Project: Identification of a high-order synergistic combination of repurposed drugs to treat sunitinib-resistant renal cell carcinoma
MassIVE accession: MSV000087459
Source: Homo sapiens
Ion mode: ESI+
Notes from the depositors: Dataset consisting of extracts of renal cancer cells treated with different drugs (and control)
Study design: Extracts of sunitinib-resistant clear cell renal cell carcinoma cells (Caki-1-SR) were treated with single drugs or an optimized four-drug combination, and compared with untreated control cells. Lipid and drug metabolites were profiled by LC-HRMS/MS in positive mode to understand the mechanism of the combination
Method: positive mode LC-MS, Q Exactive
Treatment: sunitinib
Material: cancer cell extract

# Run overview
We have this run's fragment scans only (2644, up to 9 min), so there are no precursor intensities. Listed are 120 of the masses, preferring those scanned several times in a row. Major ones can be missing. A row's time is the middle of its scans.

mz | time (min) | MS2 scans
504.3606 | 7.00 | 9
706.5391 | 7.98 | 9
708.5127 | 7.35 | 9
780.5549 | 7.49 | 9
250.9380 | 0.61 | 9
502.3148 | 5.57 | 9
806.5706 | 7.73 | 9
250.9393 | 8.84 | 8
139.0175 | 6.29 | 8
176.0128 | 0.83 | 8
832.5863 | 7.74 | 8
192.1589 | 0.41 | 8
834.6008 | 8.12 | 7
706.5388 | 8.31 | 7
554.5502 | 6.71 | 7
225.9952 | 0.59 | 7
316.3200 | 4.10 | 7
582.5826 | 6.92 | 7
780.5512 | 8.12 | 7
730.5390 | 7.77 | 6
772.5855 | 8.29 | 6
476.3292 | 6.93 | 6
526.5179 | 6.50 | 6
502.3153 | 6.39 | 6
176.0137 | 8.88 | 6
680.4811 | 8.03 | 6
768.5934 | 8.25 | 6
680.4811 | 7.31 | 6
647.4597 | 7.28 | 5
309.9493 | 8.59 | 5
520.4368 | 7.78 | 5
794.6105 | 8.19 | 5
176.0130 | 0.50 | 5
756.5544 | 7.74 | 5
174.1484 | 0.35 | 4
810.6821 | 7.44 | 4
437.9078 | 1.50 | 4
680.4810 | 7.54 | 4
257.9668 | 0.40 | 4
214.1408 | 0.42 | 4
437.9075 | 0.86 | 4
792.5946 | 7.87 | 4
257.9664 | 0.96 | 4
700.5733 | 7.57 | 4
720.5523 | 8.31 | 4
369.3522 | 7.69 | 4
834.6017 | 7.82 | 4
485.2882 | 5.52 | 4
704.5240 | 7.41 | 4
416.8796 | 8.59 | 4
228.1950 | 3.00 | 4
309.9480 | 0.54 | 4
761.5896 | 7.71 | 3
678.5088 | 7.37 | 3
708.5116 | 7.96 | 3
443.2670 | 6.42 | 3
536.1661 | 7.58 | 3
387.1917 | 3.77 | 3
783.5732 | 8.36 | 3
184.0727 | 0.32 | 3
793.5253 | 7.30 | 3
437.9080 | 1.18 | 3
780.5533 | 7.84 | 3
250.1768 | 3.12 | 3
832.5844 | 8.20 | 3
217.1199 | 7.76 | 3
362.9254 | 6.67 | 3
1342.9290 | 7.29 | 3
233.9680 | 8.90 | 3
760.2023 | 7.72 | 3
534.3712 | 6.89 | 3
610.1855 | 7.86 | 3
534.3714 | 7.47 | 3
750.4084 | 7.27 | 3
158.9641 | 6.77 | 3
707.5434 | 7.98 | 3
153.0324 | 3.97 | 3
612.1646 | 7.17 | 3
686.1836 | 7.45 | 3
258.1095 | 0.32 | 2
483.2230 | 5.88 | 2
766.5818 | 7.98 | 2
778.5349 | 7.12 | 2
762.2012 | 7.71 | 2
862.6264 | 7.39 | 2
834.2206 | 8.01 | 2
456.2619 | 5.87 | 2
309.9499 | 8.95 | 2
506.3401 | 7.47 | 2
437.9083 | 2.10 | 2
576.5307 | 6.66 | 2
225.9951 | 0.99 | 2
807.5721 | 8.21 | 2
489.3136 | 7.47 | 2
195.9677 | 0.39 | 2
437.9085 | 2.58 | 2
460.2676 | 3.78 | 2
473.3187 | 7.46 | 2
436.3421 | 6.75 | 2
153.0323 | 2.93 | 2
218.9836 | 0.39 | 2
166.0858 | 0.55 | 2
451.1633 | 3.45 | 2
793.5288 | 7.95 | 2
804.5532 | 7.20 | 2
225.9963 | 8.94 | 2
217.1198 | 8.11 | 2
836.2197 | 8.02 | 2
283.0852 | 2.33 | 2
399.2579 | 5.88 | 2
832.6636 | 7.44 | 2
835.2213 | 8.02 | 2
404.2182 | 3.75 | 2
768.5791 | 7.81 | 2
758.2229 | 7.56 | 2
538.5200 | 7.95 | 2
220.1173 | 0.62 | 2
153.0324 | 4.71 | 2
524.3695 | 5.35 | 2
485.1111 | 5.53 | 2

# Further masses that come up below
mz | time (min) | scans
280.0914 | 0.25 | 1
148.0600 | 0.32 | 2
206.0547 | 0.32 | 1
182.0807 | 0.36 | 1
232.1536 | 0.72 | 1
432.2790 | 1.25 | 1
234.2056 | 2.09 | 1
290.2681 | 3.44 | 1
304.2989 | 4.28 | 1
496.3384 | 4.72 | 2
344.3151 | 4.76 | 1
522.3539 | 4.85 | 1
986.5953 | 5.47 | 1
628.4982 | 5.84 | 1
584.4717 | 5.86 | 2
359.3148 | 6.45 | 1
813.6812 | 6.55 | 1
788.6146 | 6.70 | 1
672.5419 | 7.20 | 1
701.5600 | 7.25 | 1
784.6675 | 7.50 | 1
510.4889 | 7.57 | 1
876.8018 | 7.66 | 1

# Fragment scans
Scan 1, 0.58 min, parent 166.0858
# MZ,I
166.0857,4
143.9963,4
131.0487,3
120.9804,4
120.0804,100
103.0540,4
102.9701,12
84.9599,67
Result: Fragments: 120.0804 C8H10N+, 103.0540 C8H7+. [M+H]+ of C9H11NO2, probably Phenylalanine, NC(Cc1ccccc1)C(=O)O. Confidence 0.83.
Possible structures for C9H11NO2 [M+H]+ (probability):
- Phenylalanine, NC(Cc1ccccc1)C(=O)O 0.83
- something else 0.17

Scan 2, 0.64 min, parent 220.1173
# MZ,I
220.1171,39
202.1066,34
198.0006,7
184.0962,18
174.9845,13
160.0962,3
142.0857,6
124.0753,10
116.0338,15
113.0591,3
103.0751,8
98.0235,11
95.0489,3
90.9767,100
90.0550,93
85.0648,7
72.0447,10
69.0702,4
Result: Fragment formulas: 202.1066 C9H16NO4+, 90.0550 C3H8NO2+. [M+H]+ of C9H17NO5, probably pantothenic acid, CC(C)(CO)C(O)C(=O)NCCC(=O)O. Confidence 0.83. Class: Organooxygen compounds.
Possible structures for C9H17NO5 [M+H]+ (probability):
- pantothenic acid, CC(C)(CO)C(O)C(=O)NCCC(=O)O 0.83
- something else 0.17

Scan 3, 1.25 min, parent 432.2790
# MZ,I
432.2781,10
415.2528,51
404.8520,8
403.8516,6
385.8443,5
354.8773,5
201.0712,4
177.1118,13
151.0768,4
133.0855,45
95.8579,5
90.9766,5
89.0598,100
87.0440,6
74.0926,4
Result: Assigned product ions: 415.2528 C18H39O10+, 89.0598 C4H9O2+. [M+NH4]+ of C18H38O10, probably Nonaethylene glycol, OCCOCCOCCOCCOCCOCCOCCOCCOCCO. Confidence 0.85.
Possible structures for C18H38O10 [M+NH4]+ (probability):
- Nonaethylene glycol, OCCOCCOCCOCCOCCOCCOCCOCCOCCO 0.85
- something else 0.15

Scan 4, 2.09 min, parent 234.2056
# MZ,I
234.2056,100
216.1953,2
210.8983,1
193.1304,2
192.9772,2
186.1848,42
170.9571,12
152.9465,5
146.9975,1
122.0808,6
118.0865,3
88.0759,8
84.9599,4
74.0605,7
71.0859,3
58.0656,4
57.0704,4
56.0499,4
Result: Tentatively N,N-bis(2-hydroxyethyl)octan-1-amine oxide, CCCCCCCC[N+]([O-])(CCO)CCO (C12H27NO3, [M+H]+). Confidence 0.51.
Possible structures for C12H27NO3 [M+H]+ (probability):
- N,N-bis(2-hydroxyethyl)octan-1-amine oxide, CCCCCCCC[N+]([O-])(CCO)CCO 0.51
- CCCCC(CC)C[N+]([O-])(CCO)CCO (in silico) 0.03
- something else 0.46

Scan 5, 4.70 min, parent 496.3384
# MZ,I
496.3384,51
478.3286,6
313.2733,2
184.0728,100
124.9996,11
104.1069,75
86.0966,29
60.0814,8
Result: Fragment formulas: 184.0728 C5H15NO4P+, 104.1069 C5H14NO+. [M+H]+ of LPC 16:0, C24H50NO7P (rule-based lipid annotation).

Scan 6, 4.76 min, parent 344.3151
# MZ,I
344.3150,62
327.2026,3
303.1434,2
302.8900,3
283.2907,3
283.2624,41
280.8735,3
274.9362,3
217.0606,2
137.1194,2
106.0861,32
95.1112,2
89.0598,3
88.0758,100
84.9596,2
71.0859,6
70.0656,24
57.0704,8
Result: Peaks explained: 283.2624 C18H35O2+, 106.0861 C4H12NO2+, 88.0758 C4H10NO+. [M+H]+ of C20H41NO3; a weak lead is N,N-bis(2-hydroxyethyl)hexadecanamide, CCCCCCCCCCCCCCCC(=O)N(CCO)CCO or something close to it. Confidence 0.64.

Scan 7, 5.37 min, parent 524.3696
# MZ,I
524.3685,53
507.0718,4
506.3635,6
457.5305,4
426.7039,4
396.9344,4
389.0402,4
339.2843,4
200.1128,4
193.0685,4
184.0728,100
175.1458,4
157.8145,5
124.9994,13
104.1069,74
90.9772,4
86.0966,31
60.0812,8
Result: Assigned product ions: 184.0728 C5H15NO4P+, 104.1069 C5H14NO+. Fragments are those of a lysophosphatidylcholine. Mass fits LPC 18:0, C26H54NO7P, as [M+H]+.

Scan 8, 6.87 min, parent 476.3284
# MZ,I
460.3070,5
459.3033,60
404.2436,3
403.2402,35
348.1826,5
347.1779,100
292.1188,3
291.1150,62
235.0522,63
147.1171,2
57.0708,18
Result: Assigned product ions: 459.3033 C28H44O3P+, 347.1779 C20H28O3P+, 291.1150 C16H20O3P+, 235.0522 C12H12O3P+. Tentatively bis(2,4-ditert-butylphenyl) hydrogen phosphite, CC(C)(C)c1ccc(OP(O)Oc2ccc(C(C)(C)C)cc2C(C)(C)C)c(C(C)(C)C)c1 (C28H43O3P, [M+NH4]+). Confidence 0.58.
Possible structures for C28H43O3P [M+NH4]+ (probability):
- bis(2,4-ditert-butylphenyl) hydrogen phosphite, CC(C)(C)c1ccc(OP(O)Oc2ccc(C(C)(C)C)cc2C(C)(C)C)c(C(C)(C)C)c1 0.58
- something else 0.42

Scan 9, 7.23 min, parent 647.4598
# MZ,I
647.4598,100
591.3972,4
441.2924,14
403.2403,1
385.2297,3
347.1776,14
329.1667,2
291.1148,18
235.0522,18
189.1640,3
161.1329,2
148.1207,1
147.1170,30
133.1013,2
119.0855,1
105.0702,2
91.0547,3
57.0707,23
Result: Assigned product ions: 591.3972 C38H56O3P+, 235.0522 C12H12O3P+, 189.1640 C14H21+, 147.1170 C11H15+, 91.0547 C7H7+, 57.0707 C4H9+. Tentatively Irgafos 168, CC(C)(C)c1ccc(OP(Oc2ccc(C(C)(C)C)cc2C(C)(C)C)Oc2ccc(C(C)(C)C)cc2C(C)(C)C)c(C(C)(C)C)c1 (C42H63O3P, [M+H]+). Confidence 0.51. Class: Benzene and substituted derivatives.
Possible structures for C42H63O3P [M+H]+ (probability):
- Irgafos 168, CC(C)(C)c1ccc(OP(Oc2ccc(C(C)(C)C)cc2C(C)(C)C)Oc2ccc(C(C)(C)C)cc2C(C)(C)C)c(C(C)(C)C)c1 0.51
- tris(3,5-ditert-butylphenyl) phosphite, CC(C)(C)c1cc(OP(Oc2cc(C(C)(C)C)cc(C(C)(C)C)c2)Oc2cc(C(C)(C)C)cc(C(C)(C)C)c2)cc(C(C)(C)C)c1 0.07
- something else 0.42

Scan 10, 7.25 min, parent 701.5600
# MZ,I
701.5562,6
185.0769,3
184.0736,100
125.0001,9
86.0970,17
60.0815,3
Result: Assigned ions: 184.0736 C5H15NO4P+, 86.0970 C5H12N+. Level 3: SM 34:2;O2 | C39H77N2O6P | [M+H]+.

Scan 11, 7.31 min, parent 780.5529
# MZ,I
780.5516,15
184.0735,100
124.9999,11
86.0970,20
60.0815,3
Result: Assigned product ions: 184.0735 C5H15NO4P+, 86.0970 C5H12N+. PC 36:5, C44H78NO8P, [M+H]+; phosphatidylcholine by its class-specific fragments. Only the total of carbons and double bonds is known.

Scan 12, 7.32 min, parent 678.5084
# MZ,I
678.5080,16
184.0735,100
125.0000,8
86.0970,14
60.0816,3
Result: Peaks explained: 184.0735 C5H15NO4P+, 125.0000 C2H6O4P+, 86.0970 C5H12N+. phosphatidylcholine; PC 28:0; C36H72NO8P; [M+H]+. Only the total of carbons and double bonds is known.

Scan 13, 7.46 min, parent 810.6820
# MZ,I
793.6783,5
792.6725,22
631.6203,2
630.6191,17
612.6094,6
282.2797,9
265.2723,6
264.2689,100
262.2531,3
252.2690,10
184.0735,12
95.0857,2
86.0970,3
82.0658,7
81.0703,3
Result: Fragment formulas: 792.6725 C48H90NO7+, 630.6191 C42H80NO2+, 264.2689 C18H34N+. Lipid: HexCer 18:1;O2/24:1 (C48H91NO8, [M+H]+).

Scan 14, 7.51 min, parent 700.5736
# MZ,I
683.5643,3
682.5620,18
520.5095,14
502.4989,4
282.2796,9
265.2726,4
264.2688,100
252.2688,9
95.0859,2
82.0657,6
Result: Assigned ions: 682.5620 C40H76NO7+, 520.5095 C34H66NO2+, 264.2688 C18H34N+. The fragments point to hexosylceramide: HexCer 18:1;O2/16:0, C40H77NO8, [M+H]+.

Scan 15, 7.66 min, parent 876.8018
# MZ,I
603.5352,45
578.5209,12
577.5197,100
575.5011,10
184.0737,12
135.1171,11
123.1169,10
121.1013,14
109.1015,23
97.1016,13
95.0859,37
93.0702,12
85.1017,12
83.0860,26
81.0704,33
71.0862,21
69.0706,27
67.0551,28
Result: Fragment formulas: 603.5352 C39H71O4+, 577.5197 C37H69O4+. Lipid: TG 52:2 (C55H102O6, [M+NH4]+).

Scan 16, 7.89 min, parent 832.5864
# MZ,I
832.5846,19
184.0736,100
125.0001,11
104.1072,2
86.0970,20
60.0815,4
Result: Peaks explained: 184.0736 C5H15NO4P+, 125.0001 C2H6O4P+, 86.0970 C5H12N+. Level 3: PC 40:7 | C48H82NO8P | [M+H]+.

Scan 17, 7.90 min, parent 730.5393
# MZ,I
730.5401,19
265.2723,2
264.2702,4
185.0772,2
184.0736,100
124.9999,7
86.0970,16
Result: Assigned ions: 184.0736 C5H15NO4P+, 86.0970 C5H12N+. [M+H]+ of PC 32:2, C40H76NO8P (rule-based lipid annotation).

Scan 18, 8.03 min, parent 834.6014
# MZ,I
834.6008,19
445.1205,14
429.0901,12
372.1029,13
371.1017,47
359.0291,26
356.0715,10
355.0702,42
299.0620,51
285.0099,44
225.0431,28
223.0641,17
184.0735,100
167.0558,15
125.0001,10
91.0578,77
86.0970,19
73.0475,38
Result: Fragments: 184.0735 C5H15NO4P+, 86.0970 C5H12N+. Lipid: PC 40:6 (C48H84NO8P, [M+H]+). Sum composition; the individual chains are not resolved.

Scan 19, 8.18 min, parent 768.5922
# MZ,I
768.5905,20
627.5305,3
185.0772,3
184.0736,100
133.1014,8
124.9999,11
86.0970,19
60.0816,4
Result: Fragments: 184.0736 C5H15NO4P+, 133.1014 C10H13+, 124.9999 C2H6O4P+, 86.0970 C5H12N+, 60.0816 C3H10N+. Lipid: PC O-36:4 (C44H82NO7P, [M+H]+).

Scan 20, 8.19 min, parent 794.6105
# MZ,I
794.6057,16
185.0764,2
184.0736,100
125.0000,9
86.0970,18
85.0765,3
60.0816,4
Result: Fragments: 184.0736 C5H15NO4P+, 125.0000 C2H6O4P+, 86.0970 C5H12N+. Lipid: PC O-38:5 (C46H84NO7P, [M+H]+).

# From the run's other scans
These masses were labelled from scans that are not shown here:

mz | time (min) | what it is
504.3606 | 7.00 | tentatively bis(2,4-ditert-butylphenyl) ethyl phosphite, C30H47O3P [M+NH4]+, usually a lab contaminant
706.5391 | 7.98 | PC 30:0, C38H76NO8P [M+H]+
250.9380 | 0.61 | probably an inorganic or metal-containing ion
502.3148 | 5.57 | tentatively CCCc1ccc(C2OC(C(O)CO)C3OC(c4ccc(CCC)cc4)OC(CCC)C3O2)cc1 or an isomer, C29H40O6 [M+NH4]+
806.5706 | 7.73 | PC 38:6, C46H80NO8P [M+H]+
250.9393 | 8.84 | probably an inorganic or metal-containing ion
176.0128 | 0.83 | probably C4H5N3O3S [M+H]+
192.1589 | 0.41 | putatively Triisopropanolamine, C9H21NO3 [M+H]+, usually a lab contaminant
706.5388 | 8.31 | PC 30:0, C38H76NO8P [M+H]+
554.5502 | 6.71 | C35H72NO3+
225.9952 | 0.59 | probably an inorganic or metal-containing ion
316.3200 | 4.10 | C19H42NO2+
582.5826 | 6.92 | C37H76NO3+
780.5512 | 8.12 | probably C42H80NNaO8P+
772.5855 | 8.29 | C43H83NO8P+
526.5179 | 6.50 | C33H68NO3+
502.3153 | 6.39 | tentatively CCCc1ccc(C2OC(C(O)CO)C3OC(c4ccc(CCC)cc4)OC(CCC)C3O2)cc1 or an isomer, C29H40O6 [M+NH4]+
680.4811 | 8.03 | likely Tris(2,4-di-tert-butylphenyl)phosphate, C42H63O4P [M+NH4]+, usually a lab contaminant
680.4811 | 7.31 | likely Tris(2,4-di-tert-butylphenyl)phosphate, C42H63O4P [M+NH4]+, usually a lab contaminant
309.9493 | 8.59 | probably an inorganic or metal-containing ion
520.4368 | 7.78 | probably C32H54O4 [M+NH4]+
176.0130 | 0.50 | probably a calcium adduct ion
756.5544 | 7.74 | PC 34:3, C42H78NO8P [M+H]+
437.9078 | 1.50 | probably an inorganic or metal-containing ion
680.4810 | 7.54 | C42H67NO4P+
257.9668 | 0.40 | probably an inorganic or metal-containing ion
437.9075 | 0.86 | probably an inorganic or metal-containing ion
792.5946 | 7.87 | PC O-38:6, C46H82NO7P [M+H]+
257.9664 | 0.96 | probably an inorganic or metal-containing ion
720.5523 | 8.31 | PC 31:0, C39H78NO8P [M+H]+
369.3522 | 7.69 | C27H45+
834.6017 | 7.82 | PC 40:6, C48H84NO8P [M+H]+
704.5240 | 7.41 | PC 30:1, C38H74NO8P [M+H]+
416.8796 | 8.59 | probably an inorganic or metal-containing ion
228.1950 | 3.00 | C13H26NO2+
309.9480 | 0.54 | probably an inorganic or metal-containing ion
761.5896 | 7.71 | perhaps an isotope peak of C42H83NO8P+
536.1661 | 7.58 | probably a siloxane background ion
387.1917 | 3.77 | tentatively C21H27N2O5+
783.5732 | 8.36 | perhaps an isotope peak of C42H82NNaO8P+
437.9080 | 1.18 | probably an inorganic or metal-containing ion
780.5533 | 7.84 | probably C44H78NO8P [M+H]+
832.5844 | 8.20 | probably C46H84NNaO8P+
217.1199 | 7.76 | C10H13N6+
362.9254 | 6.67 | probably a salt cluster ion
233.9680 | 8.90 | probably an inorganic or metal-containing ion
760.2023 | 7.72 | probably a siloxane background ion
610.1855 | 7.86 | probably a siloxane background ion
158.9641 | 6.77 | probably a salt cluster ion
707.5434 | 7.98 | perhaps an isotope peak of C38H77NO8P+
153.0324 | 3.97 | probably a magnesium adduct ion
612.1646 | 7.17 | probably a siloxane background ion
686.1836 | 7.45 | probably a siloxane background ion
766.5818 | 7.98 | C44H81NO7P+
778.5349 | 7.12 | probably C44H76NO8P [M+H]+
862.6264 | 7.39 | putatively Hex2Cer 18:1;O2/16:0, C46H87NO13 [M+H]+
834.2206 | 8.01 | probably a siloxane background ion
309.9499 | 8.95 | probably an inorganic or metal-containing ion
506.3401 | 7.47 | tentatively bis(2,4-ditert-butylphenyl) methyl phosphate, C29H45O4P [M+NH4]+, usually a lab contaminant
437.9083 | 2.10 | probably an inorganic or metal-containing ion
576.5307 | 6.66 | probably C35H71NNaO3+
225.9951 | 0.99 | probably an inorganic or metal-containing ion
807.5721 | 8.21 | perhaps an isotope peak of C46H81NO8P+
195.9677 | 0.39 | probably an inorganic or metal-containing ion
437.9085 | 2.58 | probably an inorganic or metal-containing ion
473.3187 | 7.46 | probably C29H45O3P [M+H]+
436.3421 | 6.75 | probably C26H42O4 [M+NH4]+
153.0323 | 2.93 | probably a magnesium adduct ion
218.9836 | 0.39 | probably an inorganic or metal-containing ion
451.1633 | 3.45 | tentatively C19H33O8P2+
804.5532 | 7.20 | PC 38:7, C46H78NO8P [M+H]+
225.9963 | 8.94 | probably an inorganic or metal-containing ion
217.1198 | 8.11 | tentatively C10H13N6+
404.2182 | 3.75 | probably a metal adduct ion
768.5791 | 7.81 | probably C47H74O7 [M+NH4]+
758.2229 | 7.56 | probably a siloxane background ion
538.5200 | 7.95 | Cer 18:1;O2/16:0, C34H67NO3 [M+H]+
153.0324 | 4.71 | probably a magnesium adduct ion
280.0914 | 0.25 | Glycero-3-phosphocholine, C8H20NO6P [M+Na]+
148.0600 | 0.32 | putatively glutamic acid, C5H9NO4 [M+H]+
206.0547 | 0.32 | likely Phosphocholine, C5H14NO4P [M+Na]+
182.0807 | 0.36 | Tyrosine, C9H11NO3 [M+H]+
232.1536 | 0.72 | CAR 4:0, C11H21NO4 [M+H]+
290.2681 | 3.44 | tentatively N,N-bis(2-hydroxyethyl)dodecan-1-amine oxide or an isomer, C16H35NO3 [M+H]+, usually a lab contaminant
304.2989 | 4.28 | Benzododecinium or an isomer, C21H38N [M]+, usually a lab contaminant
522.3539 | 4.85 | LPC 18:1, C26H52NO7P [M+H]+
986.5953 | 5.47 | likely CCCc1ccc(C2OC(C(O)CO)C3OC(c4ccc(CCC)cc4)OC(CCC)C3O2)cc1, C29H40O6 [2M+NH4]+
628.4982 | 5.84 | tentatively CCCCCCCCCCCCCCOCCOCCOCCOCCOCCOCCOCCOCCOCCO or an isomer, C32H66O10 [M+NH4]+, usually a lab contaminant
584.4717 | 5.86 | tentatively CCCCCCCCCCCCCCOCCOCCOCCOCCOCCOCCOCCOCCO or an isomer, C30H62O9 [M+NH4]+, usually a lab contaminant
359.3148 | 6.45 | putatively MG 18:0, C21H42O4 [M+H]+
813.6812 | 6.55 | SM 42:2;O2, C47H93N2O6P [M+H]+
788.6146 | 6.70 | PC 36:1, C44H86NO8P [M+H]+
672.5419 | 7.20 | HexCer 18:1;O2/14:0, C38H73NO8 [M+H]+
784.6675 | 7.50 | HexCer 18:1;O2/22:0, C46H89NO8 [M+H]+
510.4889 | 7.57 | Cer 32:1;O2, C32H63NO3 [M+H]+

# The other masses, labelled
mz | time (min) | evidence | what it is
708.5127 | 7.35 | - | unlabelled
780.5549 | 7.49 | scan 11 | PC 36:5, C44H78NO8P [M+H]+
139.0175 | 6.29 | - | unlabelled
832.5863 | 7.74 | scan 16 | PC 40:7, C48H82NO8P [M+H]+
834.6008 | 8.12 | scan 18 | PC 40:6, C48H84NO8P [M+H]+
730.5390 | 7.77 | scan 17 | PC 32:2, C40H76NO8P [M+H]+
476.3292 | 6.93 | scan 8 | tentatively bis(2,4-ditert-butylphenyl) hydrogen phosphite, C28H43O3P [M+NH4]+, usually a lab contaminant
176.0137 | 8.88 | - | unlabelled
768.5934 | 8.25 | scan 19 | PC O-36:4, C44H82NO7P [M+H]+
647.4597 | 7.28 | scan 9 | tentatively Irgafos 168, C42H63O3P [M+H]+, usually a lab contaminant
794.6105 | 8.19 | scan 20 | PC O-38:5, C46H84NO7P [M+H]+
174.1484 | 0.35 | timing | probably [M+H-H2O]+ of the molecule that gives 192.1589 (putatively Triisopropanolamine), usually a lab contaminant
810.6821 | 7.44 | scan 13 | HexCer 18:1;O2/24:1, C48H91NO8 [M+H]+
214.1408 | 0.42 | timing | probably [M+Na]+ of the molecule that gives 192.1589 (putatively Triisopropanolamine), usually a lab contaminant
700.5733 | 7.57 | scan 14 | HexCer 18:1;O2/16:0, C40H77NO8 [M+H]+
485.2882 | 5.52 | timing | probably [M+H]+ of the molecule that gives 986.5953 (C29H40O6)
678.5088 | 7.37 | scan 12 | PC 28:0, C36H72NO8P [M+H]+
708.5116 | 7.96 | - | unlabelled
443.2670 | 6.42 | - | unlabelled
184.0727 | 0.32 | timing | probably [M+H]+ of the molecule that gives 206.0547 (likely Phosphocholine)
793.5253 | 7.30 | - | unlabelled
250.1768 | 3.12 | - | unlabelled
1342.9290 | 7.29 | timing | probably [2M+NH4]+ of the molecule that gives 680.4811 (likely Tris(2,4-di-tert-butylphenyl)phosphate), usually a lab contaminant
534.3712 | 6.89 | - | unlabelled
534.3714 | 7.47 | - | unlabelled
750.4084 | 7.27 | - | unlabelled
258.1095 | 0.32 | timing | probably [M+H]+ of the molecule that gives 280.0914 (Glycero-3-phosphocholine)
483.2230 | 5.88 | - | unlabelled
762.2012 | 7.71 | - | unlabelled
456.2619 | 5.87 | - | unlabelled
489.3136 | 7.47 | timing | probably [M+H]+ of the molecule that gives 506.3401 (tentatively bis(2,4-ditert-butylphenyl) methyl phosphate), usually a lab contaminant
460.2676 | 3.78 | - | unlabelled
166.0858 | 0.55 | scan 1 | likely Phenylalanine, C9H11NO2 [M+H]+
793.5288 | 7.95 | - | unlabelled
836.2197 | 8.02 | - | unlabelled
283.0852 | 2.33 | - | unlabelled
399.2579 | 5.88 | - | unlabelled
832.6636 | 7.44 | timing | probably [M+Na]+ of the molecule that gives 810.6821 (HexCer 18:1;O2/24:1)
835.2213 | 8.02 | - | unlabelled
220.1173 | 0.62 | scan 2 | likely pantothenic acid, C9H17NO5 [M+H]+
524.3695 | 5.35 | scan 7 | LPC 18:0, C26H54NO7P [M+H]+
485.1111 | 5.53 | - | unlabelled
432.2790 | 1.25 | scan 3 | likely Nonaethylene glycol, C18H38O10 [M+NH4]+, usually a lab contaminant
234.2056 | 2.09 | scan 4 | tentatively N,N-bis(2-hydroxyethyl)octan-1-amine oxide, C12H27NO3 [M+H]+, usually a lab contaminant
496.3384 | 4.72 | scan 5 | LPC 16:0, C24H50NO7P [M+H]+
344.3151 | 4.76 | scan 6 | tentatively N,N-bis(2-hydroxyethyl)hexadecanamide or an isomer, C20H41NO3 [M+H]+, usually a lab contaminant
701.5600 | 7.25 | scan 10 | SM 34:2;O2, C39H77N2O6P [M+H]+
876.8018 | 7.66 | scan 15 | TG 52:2, C55H102O6 [M+NH4]+

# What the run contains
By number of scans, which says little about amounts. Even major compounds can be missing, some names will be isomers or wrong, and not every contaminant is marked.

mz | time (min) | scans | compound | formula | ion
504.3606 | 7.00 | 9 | tentatively bis(2,4-ditert-butylphenyl) ethyl phosphite, usually a lab contaminant | C30H47O3P | [M+NH4]+
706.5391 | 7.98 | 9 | PC 30:0 | C38H76NO8P | [M+H]+
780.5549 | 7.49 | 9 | PC 36:5 | C44H78NO8P | [M+H]+
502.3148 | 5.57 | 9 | tentatively CCCc1ccc(C2OC(C(O)CO)C3OC(c4ccc(CCC)cc4)OC(CCC)C3O2)cc1 or an isomer | C29H40O6 | [M+NH4]+
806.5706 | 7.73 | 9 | PC 38:6 | C46H80NO8P | [M+H]+
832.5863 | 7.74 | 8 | PC 40:7 | C48H82NO8P | [M+H]+
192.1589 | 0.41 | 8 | putatively Triisopropanolamine, usually a lab contaminant | C9H21NO3 | [M+H]+
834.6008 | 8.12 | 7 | PC 40:6 | C48H84NO8P | [M+H]+
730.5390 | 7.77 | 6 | PC 32:2 | C40H76NO8P | [M+H]+
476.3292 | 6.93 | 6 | tentatively bis(2,4-ditert-butylphenyl) hydrogen phosphite, usually a lab contaminant | C28H43O3P | [M+NH4]+
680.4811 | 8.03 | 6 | likely Tris(2,4-di-tert-butylphenyl)phosphate, usually a lab contaminant | C42H63O4P | [M+NH4]+
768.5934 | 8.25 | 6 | PC O-36:4 | C44H82NO7P | [M+H]+
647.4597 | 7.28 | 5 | tentatively Irgafos 168, usually a lab contaminant | C42H63O3P | [M+H]+
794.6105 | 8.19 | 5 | PC O-38:5 | C46H84NO7P | [M+H]+
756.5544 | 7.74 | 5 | PC 34:3 | C42H78NO8P | [M+H]+
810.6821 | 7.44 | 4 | HexCer 18:1;O2/24:1 | C48H91NO8 | [M+H]+
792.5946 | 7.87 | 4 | PC O-38:6 | C46H82NO7P | [M+H]+
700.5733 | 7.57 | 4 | HexCer 18:1;O2/16:0 | C40H77NO8 | [M+H]+
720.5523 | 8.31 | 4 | PC 31:0 | C39H78NO8P | [M+H]+
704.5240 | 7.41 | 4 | PC 30:1 | C38H74NO8P | [M+H]+
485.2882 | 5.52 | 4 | likely CCCc1ccc(C2OC(C(O)CO)C3OC(c4ccc(CCC)cc4)OC(CCC)C3O2)cc1 | C29H40O6 | probably [M+H]+
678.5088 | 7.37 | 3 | PC 28:0 | C36H72NO8P | [M+H]+
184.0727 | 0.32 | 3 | likely Phosphocholine | C5H14NO4P | probably [M+H]+
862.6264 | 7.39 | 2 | putatively Hex2Cer 18:1;O2/16:0 | C46H87NO13 | [M+H]+
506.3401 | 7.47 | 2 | tentatively bis(2,4-ditert-butylphenyl) methyl phosphate, usually a lab contaminant | C29H45O4P | [M+NH4]+
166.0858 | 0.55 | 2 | likely Phenylalanine | C9H11NO2 | [M+H]+
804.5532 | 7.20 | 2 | PC 38:7 | C46H78NO8P | [M+H]+
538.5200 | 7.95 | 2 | Cer 18:1;O2/16:0 | C34H67NO3 | [M+H]+
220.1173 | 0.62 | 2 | likely pantothenic acid | C9H17NO5 | [M+H]+
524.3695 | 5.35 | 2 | LPC 18:0 | C26H54NO7P | [M+H]+
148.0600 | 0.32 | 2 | putatively glutamic acid | C5H9NO4 | [M+H]+
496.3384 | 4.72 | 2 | LPC 16:0 | C24H50NO7P | [M+H]+
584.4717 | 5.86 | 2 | tentatively CCCCCCCCCCCCCCOCCOCCOCCOCCOCCOCCOCCOCCO or an isomer, usually a lab contaminant | C30H62O9 | [M+NH4]+
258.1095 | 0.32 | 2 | Glycero-3-phosphocholine | C8H20NO6P | probably [M+H]+
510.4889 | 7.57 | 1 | Cer 32:1;O2 | C32H63NO3 | [M+H]+
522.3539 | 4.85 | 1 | LPC 18:1 | C26H52NO7P | [M+H]+
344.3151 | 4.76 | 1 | tentatively N,N-bis(2-hydroxyethyl)hexadecanamide or an isomer, usually a lab contaminant | C20H41NO3 | [M+H]+
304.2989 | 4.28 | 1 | Benzododecinium or an isomer, usually a lab contaminant | C21H38N | [M]+
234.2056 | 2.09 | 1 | tentatively N,N-bis(2-hydroxyethyl)octan-1-amine oxide, usually a lab contaminant | C12H27NO3 | [M+H]+
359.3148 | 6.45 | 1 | putatively MG 18:0 | C21H42O4 | [M+H]+
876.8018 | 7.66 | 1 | TG 52:2 | C55H102O6 | [M+NH4]+
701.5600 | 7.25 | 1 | SM 34:2;O2 | C39H77N2O6P | [M+H]+
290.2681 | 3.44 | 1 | tentatively N,N-bis(2-hydroxyethyl)dodecan-1-amine oxide or an isomer, usually a lab contaminant | C16H35NO3 | [M+H]+
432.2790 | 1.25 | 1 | likely Nonaethylene glycol, usually a lab contaminant | C18H38O10 | [M+NH4]+
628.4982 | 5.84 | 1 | tentatively CCCCCCCCCCCCCCOCCOCCOCCOCCOCCOCCOCCOCCOCCO or an isomer, usually a lab contaminant | C32H66O10 | [M+NH4]+
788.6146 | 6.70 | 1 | PC 36:1 | C44H86NO8P | [M+H]+
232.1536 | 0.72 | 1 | CAR 4:0 | C11H21NO4 | [M+H]+
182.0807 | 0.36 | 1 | Tyrosine | C9H11NO3 | [M+H]+
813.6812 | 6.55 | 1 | SM 42:2;O2 | C47H93N2O6P | [M+H]+
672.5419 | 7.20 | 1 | HexCer 18:1;O2/14:0 | C38H73NO8 | [M+H]+
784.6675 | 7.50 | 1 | HexCer 18:1;O2/22:0 | C46H89NO8 | [M+H]+